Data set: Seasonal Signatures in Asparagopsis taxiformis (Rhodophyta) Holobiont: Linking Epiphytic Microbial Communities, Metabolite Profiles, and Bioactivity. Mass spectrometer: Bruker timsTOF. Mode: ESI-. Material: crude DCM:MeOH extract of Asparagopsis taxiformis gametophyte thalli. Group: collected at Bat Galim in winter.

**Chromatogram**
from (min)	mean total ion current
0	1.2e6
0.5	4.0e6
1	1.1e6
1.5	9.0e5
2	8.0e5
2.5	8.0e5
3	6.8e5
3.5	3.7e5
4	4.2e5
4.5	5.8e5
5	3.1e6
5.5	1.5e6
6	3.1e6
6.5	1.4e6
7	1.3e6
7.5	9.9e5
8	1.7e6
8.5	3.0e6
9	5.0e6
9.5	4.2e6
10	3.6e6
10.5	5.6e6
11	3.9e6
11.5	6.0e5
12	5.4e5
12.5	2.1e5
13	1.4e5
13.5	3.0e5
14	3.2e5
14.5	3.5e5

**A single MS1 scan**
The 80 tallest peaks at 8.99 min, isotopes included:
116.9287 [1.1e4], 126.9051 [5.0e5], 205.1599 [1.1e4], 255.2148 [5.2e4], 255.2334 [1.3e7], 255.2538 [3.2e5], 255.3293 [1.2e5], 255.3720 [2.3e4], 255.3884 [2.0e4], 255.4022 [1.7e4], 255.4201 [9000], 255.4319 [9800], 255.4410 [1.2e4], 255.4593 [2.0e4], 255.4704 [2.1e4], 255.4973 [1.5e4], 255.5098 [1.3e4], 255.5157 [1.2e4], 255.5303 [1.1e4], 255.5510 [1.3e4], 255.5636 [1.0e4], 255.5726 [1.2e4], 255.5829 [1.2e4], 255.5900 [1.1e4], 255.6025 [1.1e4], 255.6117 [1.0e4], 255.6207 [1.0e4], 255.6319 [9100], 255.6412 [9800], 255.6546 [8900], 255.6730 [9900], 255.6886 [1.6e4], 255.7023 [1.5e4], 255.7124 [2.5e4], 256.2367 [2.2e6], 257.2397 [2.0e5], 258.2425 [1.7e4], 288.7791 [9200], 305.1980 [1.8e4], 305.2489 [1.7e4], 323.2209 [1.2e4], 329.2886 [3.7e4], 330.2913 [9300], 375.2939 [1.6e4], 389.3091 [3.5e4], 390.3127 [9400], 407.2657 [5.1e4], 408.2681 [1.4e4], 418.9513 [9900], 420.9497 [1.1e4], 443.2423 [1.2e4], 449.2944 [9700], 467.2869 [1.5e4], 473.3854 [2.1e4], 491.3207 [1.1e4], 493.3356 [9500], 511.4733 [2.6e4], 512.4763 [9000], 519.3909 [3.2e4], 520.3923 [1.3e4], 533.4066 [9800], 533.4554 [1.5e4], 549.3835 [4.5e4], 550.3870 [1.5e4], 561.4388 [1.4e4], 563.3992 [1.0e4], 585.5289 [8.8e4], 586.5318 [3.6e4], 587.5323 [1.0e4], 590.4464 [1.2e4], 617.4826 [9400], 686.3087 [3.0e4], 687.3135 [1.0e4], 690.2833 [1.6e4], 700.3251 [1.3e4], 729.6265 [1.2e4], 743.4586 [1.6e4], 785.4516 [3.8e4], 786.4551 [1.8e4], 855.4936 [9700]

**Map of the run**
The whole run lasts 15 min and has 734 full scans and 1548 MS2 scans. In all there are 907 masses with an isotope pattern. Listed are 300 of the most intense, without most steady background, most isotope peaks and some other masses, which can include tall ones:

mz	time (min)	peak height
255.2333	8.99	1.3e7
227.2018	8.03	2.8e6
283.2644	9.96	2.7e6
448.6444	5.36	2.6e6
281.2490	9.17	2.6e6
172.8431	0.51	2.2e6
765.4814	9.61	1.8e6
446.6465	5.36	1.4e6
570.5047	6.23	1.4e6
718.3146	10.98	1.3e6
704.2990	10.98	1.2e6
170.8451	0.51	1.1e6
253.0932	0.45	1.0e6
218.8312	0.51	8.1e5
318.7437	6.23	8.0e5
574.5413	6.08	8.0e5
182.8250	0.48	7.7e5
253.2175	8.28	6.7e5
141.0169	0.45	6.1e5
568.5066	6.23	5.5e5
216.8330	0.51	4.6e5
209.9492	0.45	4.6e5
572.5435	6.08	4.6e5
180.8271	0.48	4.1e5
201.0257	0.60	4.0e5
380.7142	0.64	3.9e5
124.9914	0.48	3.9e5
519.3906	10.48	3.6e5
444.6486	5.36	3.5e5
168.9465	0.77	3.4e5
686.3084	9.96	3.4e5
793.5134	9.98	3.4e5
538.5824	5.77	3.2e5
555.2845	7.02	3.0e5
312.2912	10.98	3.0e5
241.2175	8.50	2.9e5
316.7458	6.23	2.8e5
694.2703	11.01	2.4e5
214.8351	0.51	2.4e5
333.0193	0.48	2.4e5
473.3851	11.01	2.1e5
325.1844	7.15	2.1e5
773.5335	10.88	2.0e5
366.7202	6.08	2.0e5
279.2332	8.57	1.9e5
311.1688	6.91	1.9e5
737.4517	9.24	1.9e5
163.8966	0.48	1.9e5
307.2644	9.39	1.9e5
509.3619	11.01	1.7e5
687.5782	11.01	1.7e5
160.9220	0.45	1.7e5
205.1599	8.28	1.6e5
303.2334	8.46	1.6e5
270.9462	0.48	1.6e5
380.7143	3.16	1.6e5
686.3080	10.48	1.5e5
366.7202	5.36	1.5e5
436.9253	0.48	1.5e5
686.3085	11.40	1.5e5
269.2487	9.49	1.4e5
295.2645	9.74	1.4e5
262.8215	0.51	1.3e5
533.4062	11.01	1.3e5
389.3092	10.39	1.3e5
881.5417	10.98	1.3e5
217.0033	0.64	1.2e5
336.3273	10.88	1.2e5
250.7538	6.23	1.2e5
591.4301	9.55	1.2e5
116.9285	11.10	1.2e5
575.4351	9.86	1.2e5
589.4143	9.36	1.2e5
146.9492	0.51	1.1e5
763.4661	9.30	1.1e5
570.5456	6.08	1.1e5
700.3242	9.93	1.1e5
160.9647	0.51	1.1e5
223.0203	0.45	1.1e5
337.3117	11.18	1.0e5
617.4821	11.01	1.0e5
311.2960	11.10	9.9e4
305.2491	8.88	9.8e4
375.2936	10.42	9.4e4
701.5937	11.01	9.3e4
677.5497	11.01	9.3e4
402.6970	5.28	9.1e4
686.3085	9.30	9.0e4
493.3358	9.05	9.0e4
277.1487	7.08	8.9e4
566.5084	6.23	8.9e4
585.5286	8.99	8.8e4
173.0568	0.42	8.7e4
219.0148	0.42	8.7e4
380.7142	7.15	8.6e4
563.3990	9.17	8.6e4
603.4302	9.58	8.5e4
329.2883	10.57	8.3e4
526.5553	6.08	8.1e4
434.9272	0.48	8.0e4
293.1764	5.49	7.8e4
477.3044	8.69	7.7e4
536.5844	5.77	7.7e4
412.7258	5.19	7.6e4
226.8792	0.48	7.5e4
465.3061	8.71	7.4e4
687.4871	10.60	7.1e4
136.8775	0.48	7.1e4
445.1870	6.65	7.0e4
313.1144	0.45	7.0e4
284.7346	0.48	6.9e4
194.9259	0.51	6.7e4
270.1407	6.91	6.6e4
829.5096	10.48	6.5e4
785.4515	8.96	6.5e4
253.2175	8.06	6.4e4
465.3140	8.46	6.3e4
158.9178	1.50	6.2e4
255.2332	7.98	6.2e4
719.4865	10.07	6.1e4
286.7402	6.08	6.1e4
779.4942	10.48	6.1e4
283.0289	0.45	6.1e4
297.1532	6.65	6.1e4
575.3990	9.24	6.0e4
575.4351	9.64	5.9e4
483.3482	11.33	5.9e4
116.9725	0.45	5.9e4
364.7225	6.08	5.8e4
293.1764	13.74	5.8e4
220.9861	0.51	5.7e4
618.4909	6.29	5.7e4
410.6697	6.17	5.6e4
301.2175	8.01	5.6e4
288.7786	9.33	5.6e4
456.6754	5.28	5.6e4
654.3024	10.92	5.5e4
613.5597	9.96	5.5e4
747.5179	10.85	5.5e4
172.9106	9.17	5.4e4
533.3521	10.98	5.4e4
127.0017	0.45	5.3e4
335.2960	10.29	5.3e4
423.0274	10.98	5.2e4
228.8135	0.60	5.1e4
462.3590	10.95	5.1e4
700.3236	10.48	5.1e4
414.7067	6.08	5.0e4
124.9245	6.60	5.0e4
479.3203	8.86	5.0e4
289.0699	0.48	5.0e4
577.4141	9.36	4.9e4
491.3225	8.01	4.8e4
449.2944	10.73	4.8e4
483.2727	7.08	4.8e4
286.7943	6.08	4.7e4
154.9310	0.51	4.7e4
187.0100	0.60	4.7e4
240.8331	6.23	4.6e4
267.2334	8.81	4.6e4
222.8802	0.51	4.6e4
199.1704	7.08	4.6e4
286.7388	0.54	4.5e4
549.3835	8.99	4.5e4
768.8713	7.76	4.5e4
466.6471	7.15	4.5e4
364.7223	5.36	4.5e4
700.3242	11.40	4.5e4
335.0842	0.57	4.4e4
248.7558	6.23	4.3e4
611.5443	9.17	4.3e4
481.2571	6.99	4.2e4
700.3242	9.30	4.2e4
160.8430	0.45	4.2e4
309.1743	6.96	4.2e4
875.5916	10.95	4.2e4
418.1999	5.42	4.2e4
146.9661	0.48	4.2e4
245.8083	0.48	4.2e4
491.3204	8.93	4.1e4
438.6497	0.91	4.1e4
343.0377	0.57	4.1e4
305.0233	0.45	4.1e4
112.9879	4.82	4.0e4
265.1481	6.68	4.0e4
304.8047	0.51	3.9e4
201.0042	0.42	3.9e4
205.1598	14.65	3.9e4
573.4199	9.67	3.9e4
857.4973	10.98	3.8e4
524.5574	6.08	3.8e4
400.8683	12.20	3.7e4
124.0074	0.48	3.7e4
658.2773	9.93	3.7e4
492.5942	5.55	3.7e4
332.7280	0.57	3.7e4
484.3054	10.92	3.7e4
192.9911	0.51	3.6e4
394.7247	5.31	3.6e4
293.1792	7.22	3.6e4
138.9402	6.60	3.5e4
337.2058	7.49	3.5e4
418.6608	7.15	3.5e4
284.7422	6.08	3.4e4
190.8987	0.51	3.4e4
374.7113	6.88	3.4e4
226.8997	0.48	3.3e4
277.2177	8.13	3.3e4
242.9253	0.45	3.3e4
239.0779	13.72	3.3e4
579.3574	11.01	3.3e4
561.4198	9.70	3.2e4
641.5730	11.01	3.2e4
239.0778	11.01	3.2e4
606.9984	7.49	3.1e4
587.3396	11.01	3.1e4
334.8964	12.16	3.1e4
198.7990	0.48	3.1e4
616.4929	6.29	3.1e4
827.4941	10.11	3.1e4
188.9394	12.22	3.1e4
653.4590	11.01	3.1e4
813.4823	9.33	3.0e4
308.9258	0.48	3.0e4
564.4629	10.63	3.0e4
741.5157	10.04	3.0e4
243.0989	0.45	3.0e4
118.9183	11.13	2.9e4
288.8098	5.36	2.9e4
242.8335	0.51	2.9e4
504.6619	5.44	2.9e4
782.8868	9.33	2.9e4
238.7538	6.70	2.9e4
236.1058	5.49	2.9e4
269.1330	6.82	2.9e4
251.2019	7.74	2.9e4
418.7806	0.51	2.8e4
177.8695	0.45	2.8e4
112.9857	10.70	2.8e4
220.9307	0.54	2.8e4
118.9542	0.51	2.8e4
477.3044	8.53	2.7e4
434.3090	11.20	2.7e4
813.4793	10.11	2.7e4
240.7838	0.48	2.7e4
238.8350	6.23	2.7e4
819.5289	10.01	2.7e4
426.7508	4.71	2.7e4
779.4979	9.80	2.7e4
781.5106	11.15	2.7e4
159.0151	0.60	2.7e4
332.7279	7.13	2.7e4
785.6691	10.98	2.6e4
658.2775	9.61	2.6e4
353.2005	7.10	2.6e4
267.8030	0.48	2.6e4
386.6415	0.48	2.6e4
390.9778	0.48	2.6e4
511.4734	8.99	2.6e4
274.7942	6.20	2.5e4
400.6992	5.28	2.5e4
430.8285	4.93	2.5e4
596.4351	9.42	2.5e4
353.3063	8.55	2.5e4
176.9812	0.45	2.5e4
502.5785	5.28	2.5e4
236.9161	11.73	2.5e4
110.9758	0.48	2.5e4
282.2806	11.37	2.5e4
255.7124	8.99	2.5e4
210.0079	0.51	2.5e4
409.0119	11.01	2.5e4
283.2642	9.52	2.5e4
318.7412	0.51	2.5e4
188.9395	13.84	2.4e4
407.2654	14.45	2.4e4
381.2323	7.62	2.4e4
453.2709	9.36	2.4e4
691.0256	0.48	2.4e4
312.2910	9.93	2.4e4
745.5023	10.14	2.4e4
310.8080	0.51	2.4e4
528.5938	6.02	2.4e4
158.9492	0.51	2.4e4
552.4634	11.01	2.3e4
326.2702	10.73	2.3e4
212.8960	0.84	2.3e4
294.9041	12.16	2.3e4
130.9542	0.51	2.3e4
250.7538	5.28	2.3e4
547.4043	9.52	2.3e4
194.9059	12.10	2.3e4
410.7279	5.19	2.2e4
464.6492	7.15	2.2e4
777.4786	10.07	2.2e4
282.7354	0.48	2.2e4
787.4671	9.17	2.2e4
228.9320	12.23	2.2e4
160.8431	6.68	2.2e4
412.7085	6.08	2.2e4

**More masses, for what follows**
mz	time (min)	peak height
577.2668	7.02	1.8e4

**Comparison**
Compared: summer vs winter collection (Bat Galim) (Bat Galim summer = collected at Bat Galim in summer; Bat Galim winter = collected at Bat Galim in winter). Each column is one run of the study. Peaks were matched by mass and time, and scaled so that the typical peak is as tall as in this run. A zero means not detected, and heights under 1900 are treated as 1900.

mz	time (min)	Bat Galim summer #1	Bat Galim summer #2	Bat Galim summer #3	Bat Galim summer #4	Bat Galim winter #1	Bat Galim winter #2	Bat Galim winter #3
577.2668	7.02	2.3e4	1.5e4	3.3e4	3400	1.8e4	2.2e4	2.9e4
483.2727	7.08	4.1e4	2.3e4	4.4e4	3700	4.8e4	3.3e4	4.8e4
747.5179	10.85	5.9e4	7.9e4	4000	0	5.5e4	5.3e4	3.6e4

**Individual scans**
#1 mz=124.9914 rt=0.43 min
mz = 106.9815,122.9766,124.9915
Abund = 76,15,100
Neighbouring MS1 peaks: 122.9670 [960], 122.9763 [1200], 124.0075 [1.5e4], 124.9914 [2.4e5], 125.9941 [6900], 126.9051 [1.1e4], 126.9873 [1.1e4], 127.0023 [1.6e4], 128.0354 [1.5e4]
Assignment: C2H5O4S-; most likely C2H6O4S as [M-H]-. No structure assigned. (p = 0.98).
Candidates for C2H6O4S [M-H]-, with the chance of each:
  50% Isethionic acid, O=S(=O)(O)CCO
  5% 1-hydroxyethane-1-sulfonic acid, CC(O)S(=O)(=O)O
  45% none of these
Peak assignments:
  106.9815 = C2H3O3S- loss of H2O
  124.9915 = C2H5O4S- precursor

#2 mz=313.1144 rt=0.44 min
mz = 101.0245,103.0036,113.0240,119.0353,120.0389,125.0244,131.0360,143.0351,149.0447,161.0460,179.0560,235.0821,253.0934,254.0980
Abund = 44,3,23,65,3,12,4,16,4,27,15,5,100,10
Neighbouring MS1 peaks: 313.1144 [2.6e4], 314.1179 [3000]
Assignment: C11H21O10-; most likely C9H18O8 as [M+CH3COO]-. No structure assigned. (p = 0.97).
Candidates for C9H18O8 [M+CH3COO]-, with the chance of each:
  19% 3-(2,3-dihydroxypropoxy)-6-(hydroxymethyl)oxane-2,4,5-triol, OCC(O)COC1C(O)OC(CO)C(O)C1O
  12% OCC(O)COC1OC(CO)C(O)C(O)C1O
  9% 2-(alpha-galactosyl)glycerol, OCC(CO)OC1OC(CO)C(O)C(O)C1O
  3% 6-(2,3-dihydroxypropoxymethyl)oxane-2,3,4,5-tetrol, OCC(O)COCC1OC(O)C(O)C(O)C1O
  57% none of these
Peak assignments:
  101.0245 = C4H5O3-
  113.0240 = C5H5O3-
  119.0353 = C4H7O4- loss of C7H14O6
  125.0244 = C6H5O3-
  143.0351 = C6H7O4-
  161.0460 = C6H9O5- loss of C5H12O5
  179.0560 = C6H11O6- loss of C5H10O4
  235.0821 = C9H15O7- loss of C2H6O3
  253.0934 = C9H17O8- loss of C2H4O2

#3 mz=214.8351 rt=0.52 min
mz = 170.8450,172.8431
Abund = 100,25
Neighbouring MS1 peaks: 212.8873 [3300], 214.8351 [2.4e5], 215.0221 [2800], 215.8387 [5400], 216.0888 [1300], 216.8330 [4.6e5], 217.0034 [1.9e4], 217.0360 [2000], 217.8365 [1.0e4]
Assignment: Likely Dibromoacetic acid, O=C(O)C(Br)Br (C2H2Br2O2, [M-H]-). (p = 0.81). Likely class: Carboxylic acids and derivatives.
Candidates for C2H2Br2O2 [M-H]-, with the chance of each:
  81% Dibromoacetic acid, O=C(O)C(Br)Br
  19% none of these
Peak assignments:
  170.8450 = CHBr2- loss of CO2

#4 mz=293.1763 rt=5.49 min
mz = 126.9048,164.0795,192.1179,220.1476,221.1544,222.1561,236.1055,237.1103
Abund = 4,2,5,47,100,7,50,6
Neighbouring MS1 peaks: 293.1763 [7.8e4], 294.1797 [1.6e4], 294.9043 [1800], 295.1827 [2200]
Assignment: [M-H]- of C17H26O4; a weak lead is CC(C)(C)C1=CC(O)(CCC(=O)O)C=C(C(C)(C)C)C1=O or something close to it. (p = 0.52).
Candidates for C17H26O4 [M-H]-, with the chance of each:
  44% CC(C)(C)C1=CC(O)(CCC(=O)O)C=C(C(C)(C)C)C1=O
  10% 2-(3,5-ditert-butyl-4-hydroxyphenoxy)propanoic acid, CC(Oc1cc(C(C)(C)C)c(O)c(C(C)(C)C)c1)C(=O)O
  46% none of these
Peak assignments:
  220.1476 = C14H20O2-•
  221.1544 = C14H21O2- loss of C3H4O2
  236.1055 = C13H16O4-•

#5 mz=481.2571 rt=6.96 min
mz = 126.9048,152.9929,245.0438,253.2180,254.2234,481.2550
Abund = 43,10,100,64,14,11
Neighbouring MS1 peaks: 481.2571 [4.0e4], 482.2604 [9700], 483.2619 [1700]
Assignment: C22H42O9P-; most likely C22H43O9P as [M-H]-. No structure assigned. (p = 0.99).
Peak assignments:
  245.0438 = C6H14O8P-
  253.2180 = C16H29O2-
  481.2550 = C22H42O9P- precursor

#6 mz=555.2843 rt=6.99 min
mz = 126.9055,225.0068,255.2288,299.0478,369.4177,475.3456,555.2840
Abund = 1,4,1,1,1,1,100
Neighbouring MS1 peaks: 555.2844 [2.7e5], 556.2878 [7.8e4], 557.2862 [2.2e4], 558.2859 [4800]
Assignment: C25H47O11S-; most likely C25H48O11S as [M-H]-. No structure assigned.

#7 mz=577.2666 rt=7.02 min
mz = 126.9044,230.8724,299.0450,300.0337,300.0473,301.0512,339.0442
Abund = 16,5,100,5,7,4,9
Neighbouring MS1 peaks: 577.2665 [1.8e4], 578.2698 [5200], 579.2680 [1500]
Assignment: Comes out with scan 6, and together they fit one molecule, C25H48O11S, as [M-H]- there and [M+Na-2H]- here. A weak lead: SQMG 16:0, C25H48O11S, [M+Na-2H]-. Another ion of the same compound would help confirm this. (p = 0.67).
Peak assignments:
  299.0450 = C9H15O9S-

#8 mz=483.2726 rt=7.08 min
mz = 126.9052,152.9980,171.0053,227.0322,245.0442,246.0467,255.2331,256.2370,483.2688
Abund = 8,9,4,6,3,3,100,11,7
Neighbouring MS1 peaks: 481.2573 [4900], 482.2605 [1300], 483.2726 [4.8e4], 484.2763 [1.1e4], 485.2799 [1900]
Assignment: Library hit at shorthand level: LPG 16:0 | C22H45O9P | [M-H]-. Branching and the place of the chain on the backbone are not determined.
Peak assignments:
  227.0322 = C6H12O7P-
  245.0442 = C6H14O8P-
  255.2331 = C16H31O2-
  483.2688 = C22H44O9P- precursor

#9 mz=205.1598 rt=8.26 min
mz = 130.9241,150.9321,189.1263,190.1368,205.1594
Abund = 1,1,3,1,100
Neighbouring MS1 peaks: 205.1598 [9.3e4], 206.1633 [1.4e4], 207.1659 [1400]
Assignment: C14H21O-; most likely C14H22O as [M-H]-. No structure assigned.

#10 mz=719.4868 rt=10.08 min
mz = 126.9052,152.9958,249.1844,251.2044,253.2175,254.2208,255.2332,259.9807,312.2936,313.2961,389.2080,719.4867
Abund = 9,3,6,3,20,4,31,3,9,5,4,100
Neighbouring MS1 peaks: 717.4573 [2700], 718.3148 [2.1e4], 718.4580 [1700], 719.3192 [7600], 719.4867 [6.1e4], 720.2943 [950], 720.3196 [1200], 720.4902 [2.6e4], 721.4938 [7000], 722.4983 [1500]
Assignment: Lipid: PG 16:0_16:1 (C38H73O10P, [M-H]-). Chain lengths come from the fragments; sn-positions and double-bond positions are open.
Peak assignments:
  152.9958 = C3H6O5P-
  253.2175 = C16H29O2-
  255.2332 = C16H31O2-
  719.4867 = C38H72O10P- precursor

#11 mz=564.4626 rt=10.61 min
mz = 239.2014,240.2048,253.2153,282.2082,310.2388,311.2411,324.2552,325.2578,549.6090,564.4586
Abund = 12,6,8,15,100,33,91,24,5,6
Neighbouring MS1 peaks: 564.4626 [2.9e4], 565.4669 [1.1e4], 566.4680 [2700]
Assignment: C34H62NO5-; most likely C34H63NO5 as [M-H]-. No structure assigned. (p = 0.86).
Candidates for C34H63NO5 [M-H]-, with the chance of each:
  30% CC(C)CCCCCCCC=CCCC(=O)OC(CCCCCCCCCCCC(C)C)CC(=O)NCC(=O)O
  27% CCCCCC=CCCCCCCCC(=O)OC(CCCCCCCC)CCCCCCCC(=O)NCC(=O)O
  43% none of these
Peak assignments:
  239.2014 = C15H27O2-
  282.2082 = C16H28NO3-
  310.2388 = C18H32NO3-
  324.2552 = C19H34NO3-
  564.4586 = C34H62NO5- precursor

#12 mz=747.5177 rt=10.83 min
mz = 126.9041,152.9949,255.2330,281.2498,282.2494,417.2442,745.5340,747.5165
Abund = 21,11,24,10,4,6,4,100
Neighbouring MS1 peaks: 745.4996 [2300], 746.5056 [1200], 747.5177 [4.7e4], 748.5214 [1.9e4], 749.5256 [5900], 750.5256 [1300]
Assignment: Fragments are those of a phosphatidylglycerol (or its isomer BMP). Mass fits PG 16:0_18:1, C40H77O10P, as [M-H]-.
Peak assignments:
  255.2330 = C16H31O2-
  281.2498 = C18H33O2-
  747.5165 = C40H76O10P- precursor

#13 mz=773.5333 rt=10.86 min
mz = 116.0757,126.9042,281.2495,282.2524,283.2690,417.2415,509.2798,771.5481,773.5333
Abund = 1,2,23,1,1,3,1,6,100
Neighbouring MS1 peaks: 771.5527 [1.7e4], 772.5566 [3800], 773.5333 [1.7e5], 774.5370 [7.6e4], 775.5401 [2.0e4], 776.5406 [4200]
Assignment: C42H78O10P-; most likely C42H79O10P as [M-H]-. No structure assigned. (p = 0.94).
Peak assignments:
  281.2495 = C18H33O2-
  417.2415 = C21H38O6P-
  773.5333 = C42H78O10P- precursor

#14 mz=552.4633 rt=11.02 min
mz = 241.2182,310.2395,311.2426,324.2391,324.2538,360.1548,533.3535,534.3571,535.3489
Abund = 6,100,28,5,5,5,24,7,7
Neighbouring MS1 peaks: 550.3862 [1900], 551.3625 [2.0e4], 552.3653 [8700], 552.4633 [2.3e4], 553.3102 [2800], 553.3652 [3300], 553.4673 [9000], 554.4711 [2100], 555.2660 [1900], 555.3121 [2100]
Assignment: C33H62NO5-; most likely C33H63NO5 as [M-H]-. No structure assigned. (p = 0.97).
Candidates for C33H63NO5 [M-H]-, with the chance of each:
  8% Topostin B-553, CCCCCCCCCCCCCC(CC(=O)NCC(=O)O)OC(=O)CCCCCCCCCCCC(C)C
  7% NAGly 15:0/16:0, CCCCCCCCCCCCCCC(=O)OC(CCCCCCCC)CCCCCCC(=O)NCC(=O)O
  5% CC(C)CCCCCCCCCCCC(=O)OC(CCCCCCCCCCC(C)C)CC(=O)NCC(=O)O
  80% none of these
Peak assignments:
  241.2182 = C15H29O2-
  310.2395 = C18H32NO3-
  324.2538 = C19H34NO3-

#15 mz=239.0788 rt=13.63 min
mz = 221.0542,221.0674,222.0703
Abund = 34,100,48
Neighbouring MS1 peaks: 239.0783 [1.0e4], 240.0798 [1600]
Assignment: C9H11N4O4-; most likely C9H12N4O4 as [M-H]-. No structure assigned. This scan alone may not settle the call. (p = 0.82).
Candidates for C9H12N4O4 [M-H]-, with the chance of each:
  9% O=c1[nH][nH]c(=O)c2[nH]c(CCC(O)CO)nc12 (in silico)
  4% CC(CC1(O)C(=NO)CCc2nonc21)=NO
  87% none of these
Peak assignments:
  221.0674 = C9H9N4O3- loss of H2O

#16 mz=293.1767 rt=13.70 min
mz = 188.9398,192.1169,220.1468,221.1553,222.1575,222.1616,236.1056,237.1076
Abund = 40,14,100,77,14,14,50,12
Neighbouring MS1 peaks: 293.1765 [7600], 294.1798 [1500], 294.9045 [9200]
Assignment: C17H25O4-; most likely C17H26O4 as [M-H]-. No structure assigned. (p = 0.95).
Candidates for C17H26O4 [M-H]-, with the chance of each:
  33% CC(C)(C)C1=CC(O)(CCC(=O)O)C=C(C(C)(C)C)C1=O
  10% 2-(3,5-ditert-butyl-4-hydroxyphenoxy)propanoic acid, CC(Oc1cc(C(C)(C)C)c(O)c(C(C)(C)C)c1)C(=O)O
  57% none of these
Peak assignments:
  220.1468 = C14H20O2-•
  221.1553 = C14H21O2- loss of C3H4O2
  236.1056 = C13H16O4-•

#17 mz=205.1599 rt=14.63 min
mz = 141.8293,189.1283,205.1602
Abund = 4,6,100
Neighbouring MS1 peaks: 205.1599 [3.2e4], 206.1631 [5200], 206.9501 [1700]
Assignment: C14H21O-; most likely C14H22O as [M-H]-. No structure assigned. This scan alone may not settle the call. (p = 0.88).
Candidates for C14H22O [M-H]-, with the chance of each:
  8% 2,4-di-tert-Butylphenol, CC(C)(C)c1ccc(O)c(C(C)(C)C)c1
  4% 2,5-Di-tert-butylphenol, CC(C)(C)c1ccc(C(C)(C)C)c(O)c1
  3% 2,6-Di-tert-butylphenol, CC(C)(C)c1cccc(C(C)(C)C)c1O
  85% none of these
Peak assignments:
  189.1283 = C13H17O- loss of CH4
  205.1602 = C14H21O- precursor

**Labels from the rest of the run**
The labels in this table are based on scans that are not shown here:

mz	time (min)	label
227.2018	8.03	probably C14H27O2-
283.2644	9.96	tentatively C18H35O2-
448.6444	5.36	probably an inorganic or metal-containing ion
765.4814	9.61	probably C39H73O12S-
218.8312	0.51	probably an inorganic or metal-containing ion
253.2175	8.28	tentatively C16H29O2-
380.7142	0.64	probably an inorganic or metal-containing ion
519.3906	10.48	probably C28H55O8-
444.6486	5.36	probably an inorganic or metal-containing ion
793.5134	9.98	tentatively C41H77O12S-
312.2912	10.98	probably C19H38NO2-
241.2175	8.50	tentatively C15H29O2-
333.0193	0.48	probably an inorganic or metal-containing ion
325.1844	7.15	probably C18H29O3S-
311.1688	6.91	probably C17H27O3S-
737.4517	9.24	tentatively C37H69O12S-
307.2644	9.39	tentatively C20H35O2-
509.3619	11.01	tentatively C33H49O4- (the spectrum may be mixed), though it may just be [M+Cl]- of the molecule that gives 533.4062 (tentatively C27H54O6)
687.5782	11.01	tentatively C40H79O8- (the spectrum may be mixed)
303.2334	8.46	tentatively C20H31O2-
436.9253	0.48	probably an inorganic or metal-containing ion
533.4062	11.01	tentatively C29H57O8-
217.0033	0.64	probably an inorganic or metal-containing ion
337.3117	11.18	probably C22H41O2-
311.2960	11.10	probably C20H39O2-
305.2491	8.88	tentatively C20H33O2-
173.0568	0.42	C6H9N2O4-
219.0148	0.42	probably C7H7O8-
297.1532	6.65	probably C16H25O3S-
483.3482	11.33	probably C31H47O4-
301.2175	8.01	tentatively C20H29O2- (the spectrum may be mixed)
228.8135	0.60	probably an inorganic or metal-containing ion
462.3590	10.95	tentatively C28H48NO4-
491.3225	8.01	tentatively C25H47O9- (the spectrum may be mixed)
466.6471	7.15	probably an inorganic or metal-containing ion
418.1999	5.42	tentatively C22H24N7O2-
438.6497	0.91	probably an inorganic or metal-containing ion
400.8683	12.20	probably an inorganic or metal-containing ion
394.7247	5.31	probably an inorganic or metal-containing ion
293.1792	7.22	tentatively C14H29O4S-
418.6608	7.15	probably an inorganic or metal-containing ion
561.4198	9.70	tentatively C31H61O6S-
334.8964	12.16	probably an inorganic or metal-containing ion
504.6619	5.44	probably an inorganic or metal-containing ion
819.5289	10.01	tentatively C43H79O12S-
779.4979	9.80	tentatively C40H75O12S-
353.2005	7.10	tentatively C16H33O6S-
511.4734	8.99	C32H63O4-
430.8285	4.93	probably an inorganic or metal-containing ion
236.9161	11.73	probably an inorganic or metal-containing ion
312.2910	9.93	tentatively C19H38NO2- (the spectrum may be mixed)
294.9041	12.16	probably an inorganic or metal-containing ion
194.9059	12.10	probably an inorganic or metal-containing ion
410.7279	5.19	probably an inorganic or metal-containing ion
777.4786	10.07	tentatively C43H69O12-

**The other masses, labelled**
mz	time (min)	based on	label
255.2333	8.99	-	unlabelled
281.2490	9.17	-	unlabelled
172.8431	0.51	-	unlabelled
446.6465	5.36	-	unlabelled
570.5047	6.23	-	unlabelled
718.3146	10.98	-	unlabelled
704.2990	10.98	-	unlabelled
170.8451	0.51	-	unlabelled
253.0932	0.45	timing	probably [M-H]- of the molecule that gives 313.1144 (C9H18O8)
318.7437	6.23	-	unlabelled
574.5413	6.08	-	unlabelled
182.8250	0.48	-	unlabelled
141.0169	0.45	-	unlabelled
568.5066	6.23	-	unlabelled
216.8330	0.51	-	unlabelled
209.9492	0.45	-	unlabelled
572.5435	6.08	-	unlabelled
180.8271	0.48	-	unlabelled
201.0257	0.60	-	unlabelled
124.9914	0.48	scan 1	probably C2H6O4S [M-H]-
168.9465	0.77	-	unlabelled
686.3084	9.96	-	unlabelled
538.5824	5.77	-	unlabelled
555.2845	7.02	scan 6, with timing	probably [M-H]- of the molecule that gives 577.2668 (tentatively SQMG 16:0)
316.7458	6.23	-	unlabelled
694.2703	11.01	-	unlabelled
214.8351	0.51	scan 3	likely Dibromoacetic acid, C2H2Br2O2 [M-H]-
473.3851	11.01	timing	probably [M-H]- of the molecule that gives 533.4062 (tentatively C27H54O6)
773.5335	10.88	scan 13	probably C42H79O10P [M-H]-
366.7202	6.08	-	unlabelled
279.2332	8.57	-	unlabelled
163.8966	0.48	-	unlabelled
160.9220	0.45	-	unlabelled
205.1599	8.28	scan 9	probably C14H22O [M-H]-
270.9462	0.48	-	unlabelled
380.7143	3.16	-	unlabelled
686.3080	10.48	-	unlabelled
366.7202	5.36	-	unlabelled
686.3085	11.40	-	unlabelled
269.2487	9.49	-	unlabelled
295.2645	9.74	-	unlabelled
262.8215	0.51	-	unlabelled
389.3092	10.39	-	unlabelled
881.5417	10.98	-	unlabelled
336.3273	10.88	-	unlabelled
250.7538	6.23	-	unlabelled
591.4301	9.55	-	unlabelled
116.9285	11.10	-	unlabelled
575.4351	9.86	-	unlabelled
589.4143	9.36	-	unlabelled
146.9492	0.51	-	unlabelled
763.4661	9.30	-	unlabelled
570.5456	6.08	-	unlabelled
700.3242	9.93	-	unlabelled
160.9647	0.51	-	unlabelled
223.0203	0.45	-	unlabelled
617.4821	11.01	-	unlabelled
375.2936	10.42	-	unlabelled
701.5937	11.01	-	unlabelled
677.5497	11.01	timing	probably [M+Cl]- of the molecule that gives 687.5782 (tentatively C39H78O6)
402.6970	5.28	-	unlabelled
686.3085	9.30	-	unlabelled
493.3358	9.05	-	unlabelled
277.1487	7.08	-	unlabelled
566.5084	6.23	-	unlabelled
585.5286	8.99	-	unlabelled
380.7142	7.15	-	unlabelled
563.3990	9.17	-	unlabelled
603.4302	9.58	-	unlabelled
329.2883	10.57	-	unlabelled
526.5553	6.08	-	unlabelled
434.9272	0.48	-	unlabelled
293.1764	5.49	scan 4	tentatively CC(C)(C)C1=CC(O)(CCC(=O)O)C=C(C(C)(C)C)C1=O or an isomer, C17H26O4 [M-H]-, usually a lab contaminant
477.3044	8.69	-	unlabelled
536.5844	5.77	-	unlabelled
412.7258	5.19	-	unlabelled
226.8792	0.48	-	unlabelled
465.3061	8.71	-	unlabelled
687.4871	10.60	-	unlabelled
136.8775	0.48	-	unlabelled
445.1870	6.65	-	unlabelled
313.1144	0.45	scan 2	probably C9H18O8 [M+CH3COO]-
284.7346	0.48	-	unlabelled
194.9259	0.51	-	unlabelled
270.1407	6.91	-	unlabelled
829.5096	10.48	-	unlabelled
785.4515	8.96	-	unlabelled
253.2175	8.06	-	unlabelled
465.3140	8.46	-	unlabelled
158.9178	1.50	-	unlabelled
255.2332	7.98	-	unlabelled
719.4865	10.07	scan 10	PG 16:0_16:1 or its isomer BMP, C38H73O10P [M-H]-
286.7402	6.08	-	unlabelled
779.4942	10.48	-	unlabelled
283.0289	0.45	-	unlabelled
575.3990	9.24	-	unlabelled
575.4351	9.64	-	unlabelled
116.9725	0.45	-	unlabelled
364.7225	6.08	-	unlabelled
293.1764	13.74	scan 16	probably C17H26O4 [M-H]-
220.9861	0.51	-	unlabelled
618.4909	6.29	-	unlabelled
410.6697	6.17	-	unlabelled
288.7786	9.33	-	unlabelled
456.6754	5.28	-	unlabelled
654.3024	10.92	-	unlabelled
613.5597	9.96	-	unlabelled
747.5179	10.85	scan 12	PG 16:0_18:1 or its isomer BMP, C40H77O10P [M-H]-
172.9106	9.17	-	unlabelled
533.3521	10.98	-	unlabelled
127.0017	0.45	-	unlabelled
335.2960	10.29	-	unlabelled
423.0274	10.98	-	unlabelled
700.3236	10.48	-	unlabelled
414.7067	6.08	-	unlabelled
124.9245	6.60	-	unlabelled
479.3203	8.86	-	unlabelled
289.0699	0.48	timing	probably [M+Cl]- of the molecule that gives 313.1144 (C9H18O8)
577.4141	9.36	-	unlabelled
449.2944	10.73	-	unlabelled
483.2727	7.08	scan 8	putatively LPG 16:0, C22H45O9P [M-H]-
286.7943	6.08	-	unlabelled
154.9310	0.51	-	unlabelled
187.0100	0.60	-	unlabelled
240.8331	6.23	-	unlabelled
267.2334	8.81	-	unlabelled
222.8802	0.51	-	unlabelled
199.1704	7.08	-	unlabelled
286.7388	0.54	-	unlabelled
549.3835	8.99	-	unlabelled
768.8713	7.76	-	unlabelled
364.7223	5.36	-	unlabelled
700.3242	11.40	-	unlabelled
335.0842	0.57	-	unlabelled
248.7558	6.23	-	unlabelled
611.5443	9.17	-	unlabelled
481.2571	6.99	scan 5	probably C22H43O9P [M-H]-
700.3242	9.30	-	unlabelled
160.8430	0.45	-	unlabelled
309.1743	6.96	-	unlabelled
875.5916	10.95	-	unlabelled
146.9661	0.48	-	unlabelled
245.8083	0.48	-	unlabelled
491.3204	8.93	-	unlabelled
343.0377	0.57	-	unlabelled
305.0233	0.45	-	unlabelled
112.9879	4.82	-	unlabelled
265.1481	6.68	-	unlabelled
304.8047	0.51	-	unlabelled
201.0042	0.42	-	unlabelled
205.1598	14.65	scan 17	probably C14H22O [M-H]-
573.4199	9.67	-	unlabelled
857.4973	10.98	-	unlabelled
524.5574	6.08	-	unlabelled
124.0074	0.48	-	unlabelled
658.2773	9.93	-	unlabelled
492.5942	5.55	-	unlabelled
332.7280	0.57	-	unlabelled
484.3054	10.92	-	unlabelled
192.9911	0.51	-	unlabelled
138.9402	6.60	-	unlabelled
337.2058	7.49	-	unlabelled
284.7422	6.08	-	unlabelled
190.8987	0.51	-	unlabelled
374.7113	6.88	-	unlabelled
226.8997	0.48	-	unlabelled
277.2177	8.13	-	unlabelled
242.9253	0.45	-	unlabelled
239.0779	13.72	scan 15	probably C9H12N4O4 [M-H]-
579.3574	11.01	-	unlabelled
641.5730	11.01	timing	probably [M-H]- of the molecule that gives 687.5782 (tentatively C39H78O6)
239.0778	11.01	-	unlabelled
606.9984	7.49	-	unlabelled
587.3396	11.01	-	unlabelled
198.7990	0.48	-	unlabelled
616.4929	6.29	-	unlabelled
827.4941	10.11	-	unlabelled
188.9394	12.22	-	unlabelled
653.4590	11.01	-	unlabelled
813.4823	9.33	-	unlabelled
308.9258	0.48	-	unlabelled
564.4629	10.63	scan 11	probably C34H63NO5 [M-H]-
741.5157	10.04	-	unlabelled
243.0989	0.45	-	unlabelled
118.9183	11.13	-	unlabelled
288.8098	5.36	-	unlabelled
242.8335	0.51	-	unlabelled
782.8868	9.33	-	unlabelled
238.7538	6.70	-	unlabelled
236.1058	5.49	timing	probably an in-source fragment of the molecule that gives 293.1764 (tentatively CC(C)(C)C1=CC(O)(CCC(=O)O)C=C(C(C)(C)C)C1=O or an isomer), usually a lab contaminant
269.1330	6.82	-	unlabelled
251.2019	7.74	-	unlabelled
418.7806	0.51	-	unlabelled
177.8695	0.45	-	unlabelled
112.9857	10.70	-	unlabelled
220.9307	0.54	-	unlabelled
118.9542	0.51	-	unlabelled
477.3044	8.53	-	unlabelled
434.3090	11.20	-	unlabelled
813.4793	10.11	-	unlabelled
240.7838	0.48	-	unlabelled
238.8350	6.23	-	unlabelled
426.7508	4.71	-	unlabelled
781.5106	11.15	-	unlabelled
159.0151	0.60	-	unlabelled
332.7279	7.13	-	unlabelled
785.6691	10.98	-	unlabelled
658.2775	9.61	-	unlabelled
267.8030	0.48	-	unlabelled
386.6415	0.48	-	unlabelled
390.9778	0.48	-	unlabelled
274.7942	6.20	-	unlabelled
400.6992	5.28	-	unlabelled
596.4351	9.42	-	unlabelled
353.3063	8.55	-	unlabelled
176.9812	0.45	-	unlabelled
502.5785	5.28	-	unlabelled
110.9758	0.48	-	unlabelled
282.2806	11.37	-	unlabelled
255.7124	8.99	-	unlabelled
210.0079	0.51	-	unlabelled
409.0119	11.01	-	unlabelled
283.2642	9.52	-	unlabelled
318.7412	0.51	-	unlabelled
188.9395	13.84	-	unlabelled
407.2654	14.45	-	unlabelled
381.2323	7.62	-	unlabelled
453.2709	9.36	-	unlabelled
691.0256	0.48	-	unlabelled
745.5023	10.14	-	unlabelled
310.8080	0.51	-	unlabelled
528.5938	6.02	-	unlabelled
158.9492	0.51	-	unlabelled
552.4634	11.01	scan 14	probably C33H63NO5 [M-H]-
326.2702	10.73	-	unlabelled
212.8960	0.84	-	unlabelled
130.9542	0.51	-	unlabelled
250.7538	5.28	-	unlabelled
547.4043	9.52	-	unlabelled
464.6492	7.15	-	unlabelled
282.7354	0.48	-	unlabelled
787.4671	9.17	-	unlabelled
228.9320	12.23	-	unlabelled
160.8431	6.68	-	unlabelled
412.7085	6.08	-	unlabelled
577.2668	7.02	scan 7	tentatively SQMG 16:0, C25H48O11S [M+Na-2H]-

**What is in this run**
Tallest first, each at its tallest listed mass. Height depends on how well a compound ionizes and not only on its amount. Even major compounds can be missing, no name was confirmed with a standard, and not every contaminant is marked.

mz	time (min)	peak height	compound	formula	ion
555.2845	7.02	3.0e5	tentatively SQMG 16:0	C25H48O11S	probably [M-H]-
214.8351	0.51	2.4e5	likely Dibromoacetic acid	C2H2Br2O2	[M-H]-
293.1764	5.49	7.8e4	tentatively CC(C)(C)C1=CC(O)(CCC(=O)O)C=C(C(C)(C)C)C1=O or an isomer, usually a lab contaminant	C17H26O4	[M-H]-
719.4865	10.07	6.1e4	PG 16:0_16:1 or its isomer BMP	C38H73O10P	[M-H]-
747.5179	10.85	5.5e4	PG 16:0_18:1 or its isomer BMP	C40H77O10P	[M-H]-
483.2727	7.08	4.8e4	putatively LPG 16:0	C22H45O9P	[M-H]-

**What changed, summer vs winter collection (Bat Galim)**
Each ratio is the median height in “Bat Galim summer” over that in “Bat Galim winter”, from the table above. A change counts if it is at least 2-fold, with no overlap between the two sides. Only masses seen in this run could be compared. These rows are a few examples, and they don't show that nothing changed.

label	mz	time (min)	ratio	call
tentatively SQMG 16:0, C25H48O11S [M+Na-2H]-	577.2668	7.02	0.86	no clear difference
putatively LPG 16:0, C22H45O9P [M-H]-	483.2727	7.08	0.667	no clear difference
PG 16:0_18:1 or its isomer BMP, C40H77O10P [M-H]-	747.5179	10.85	0.59	no clear difference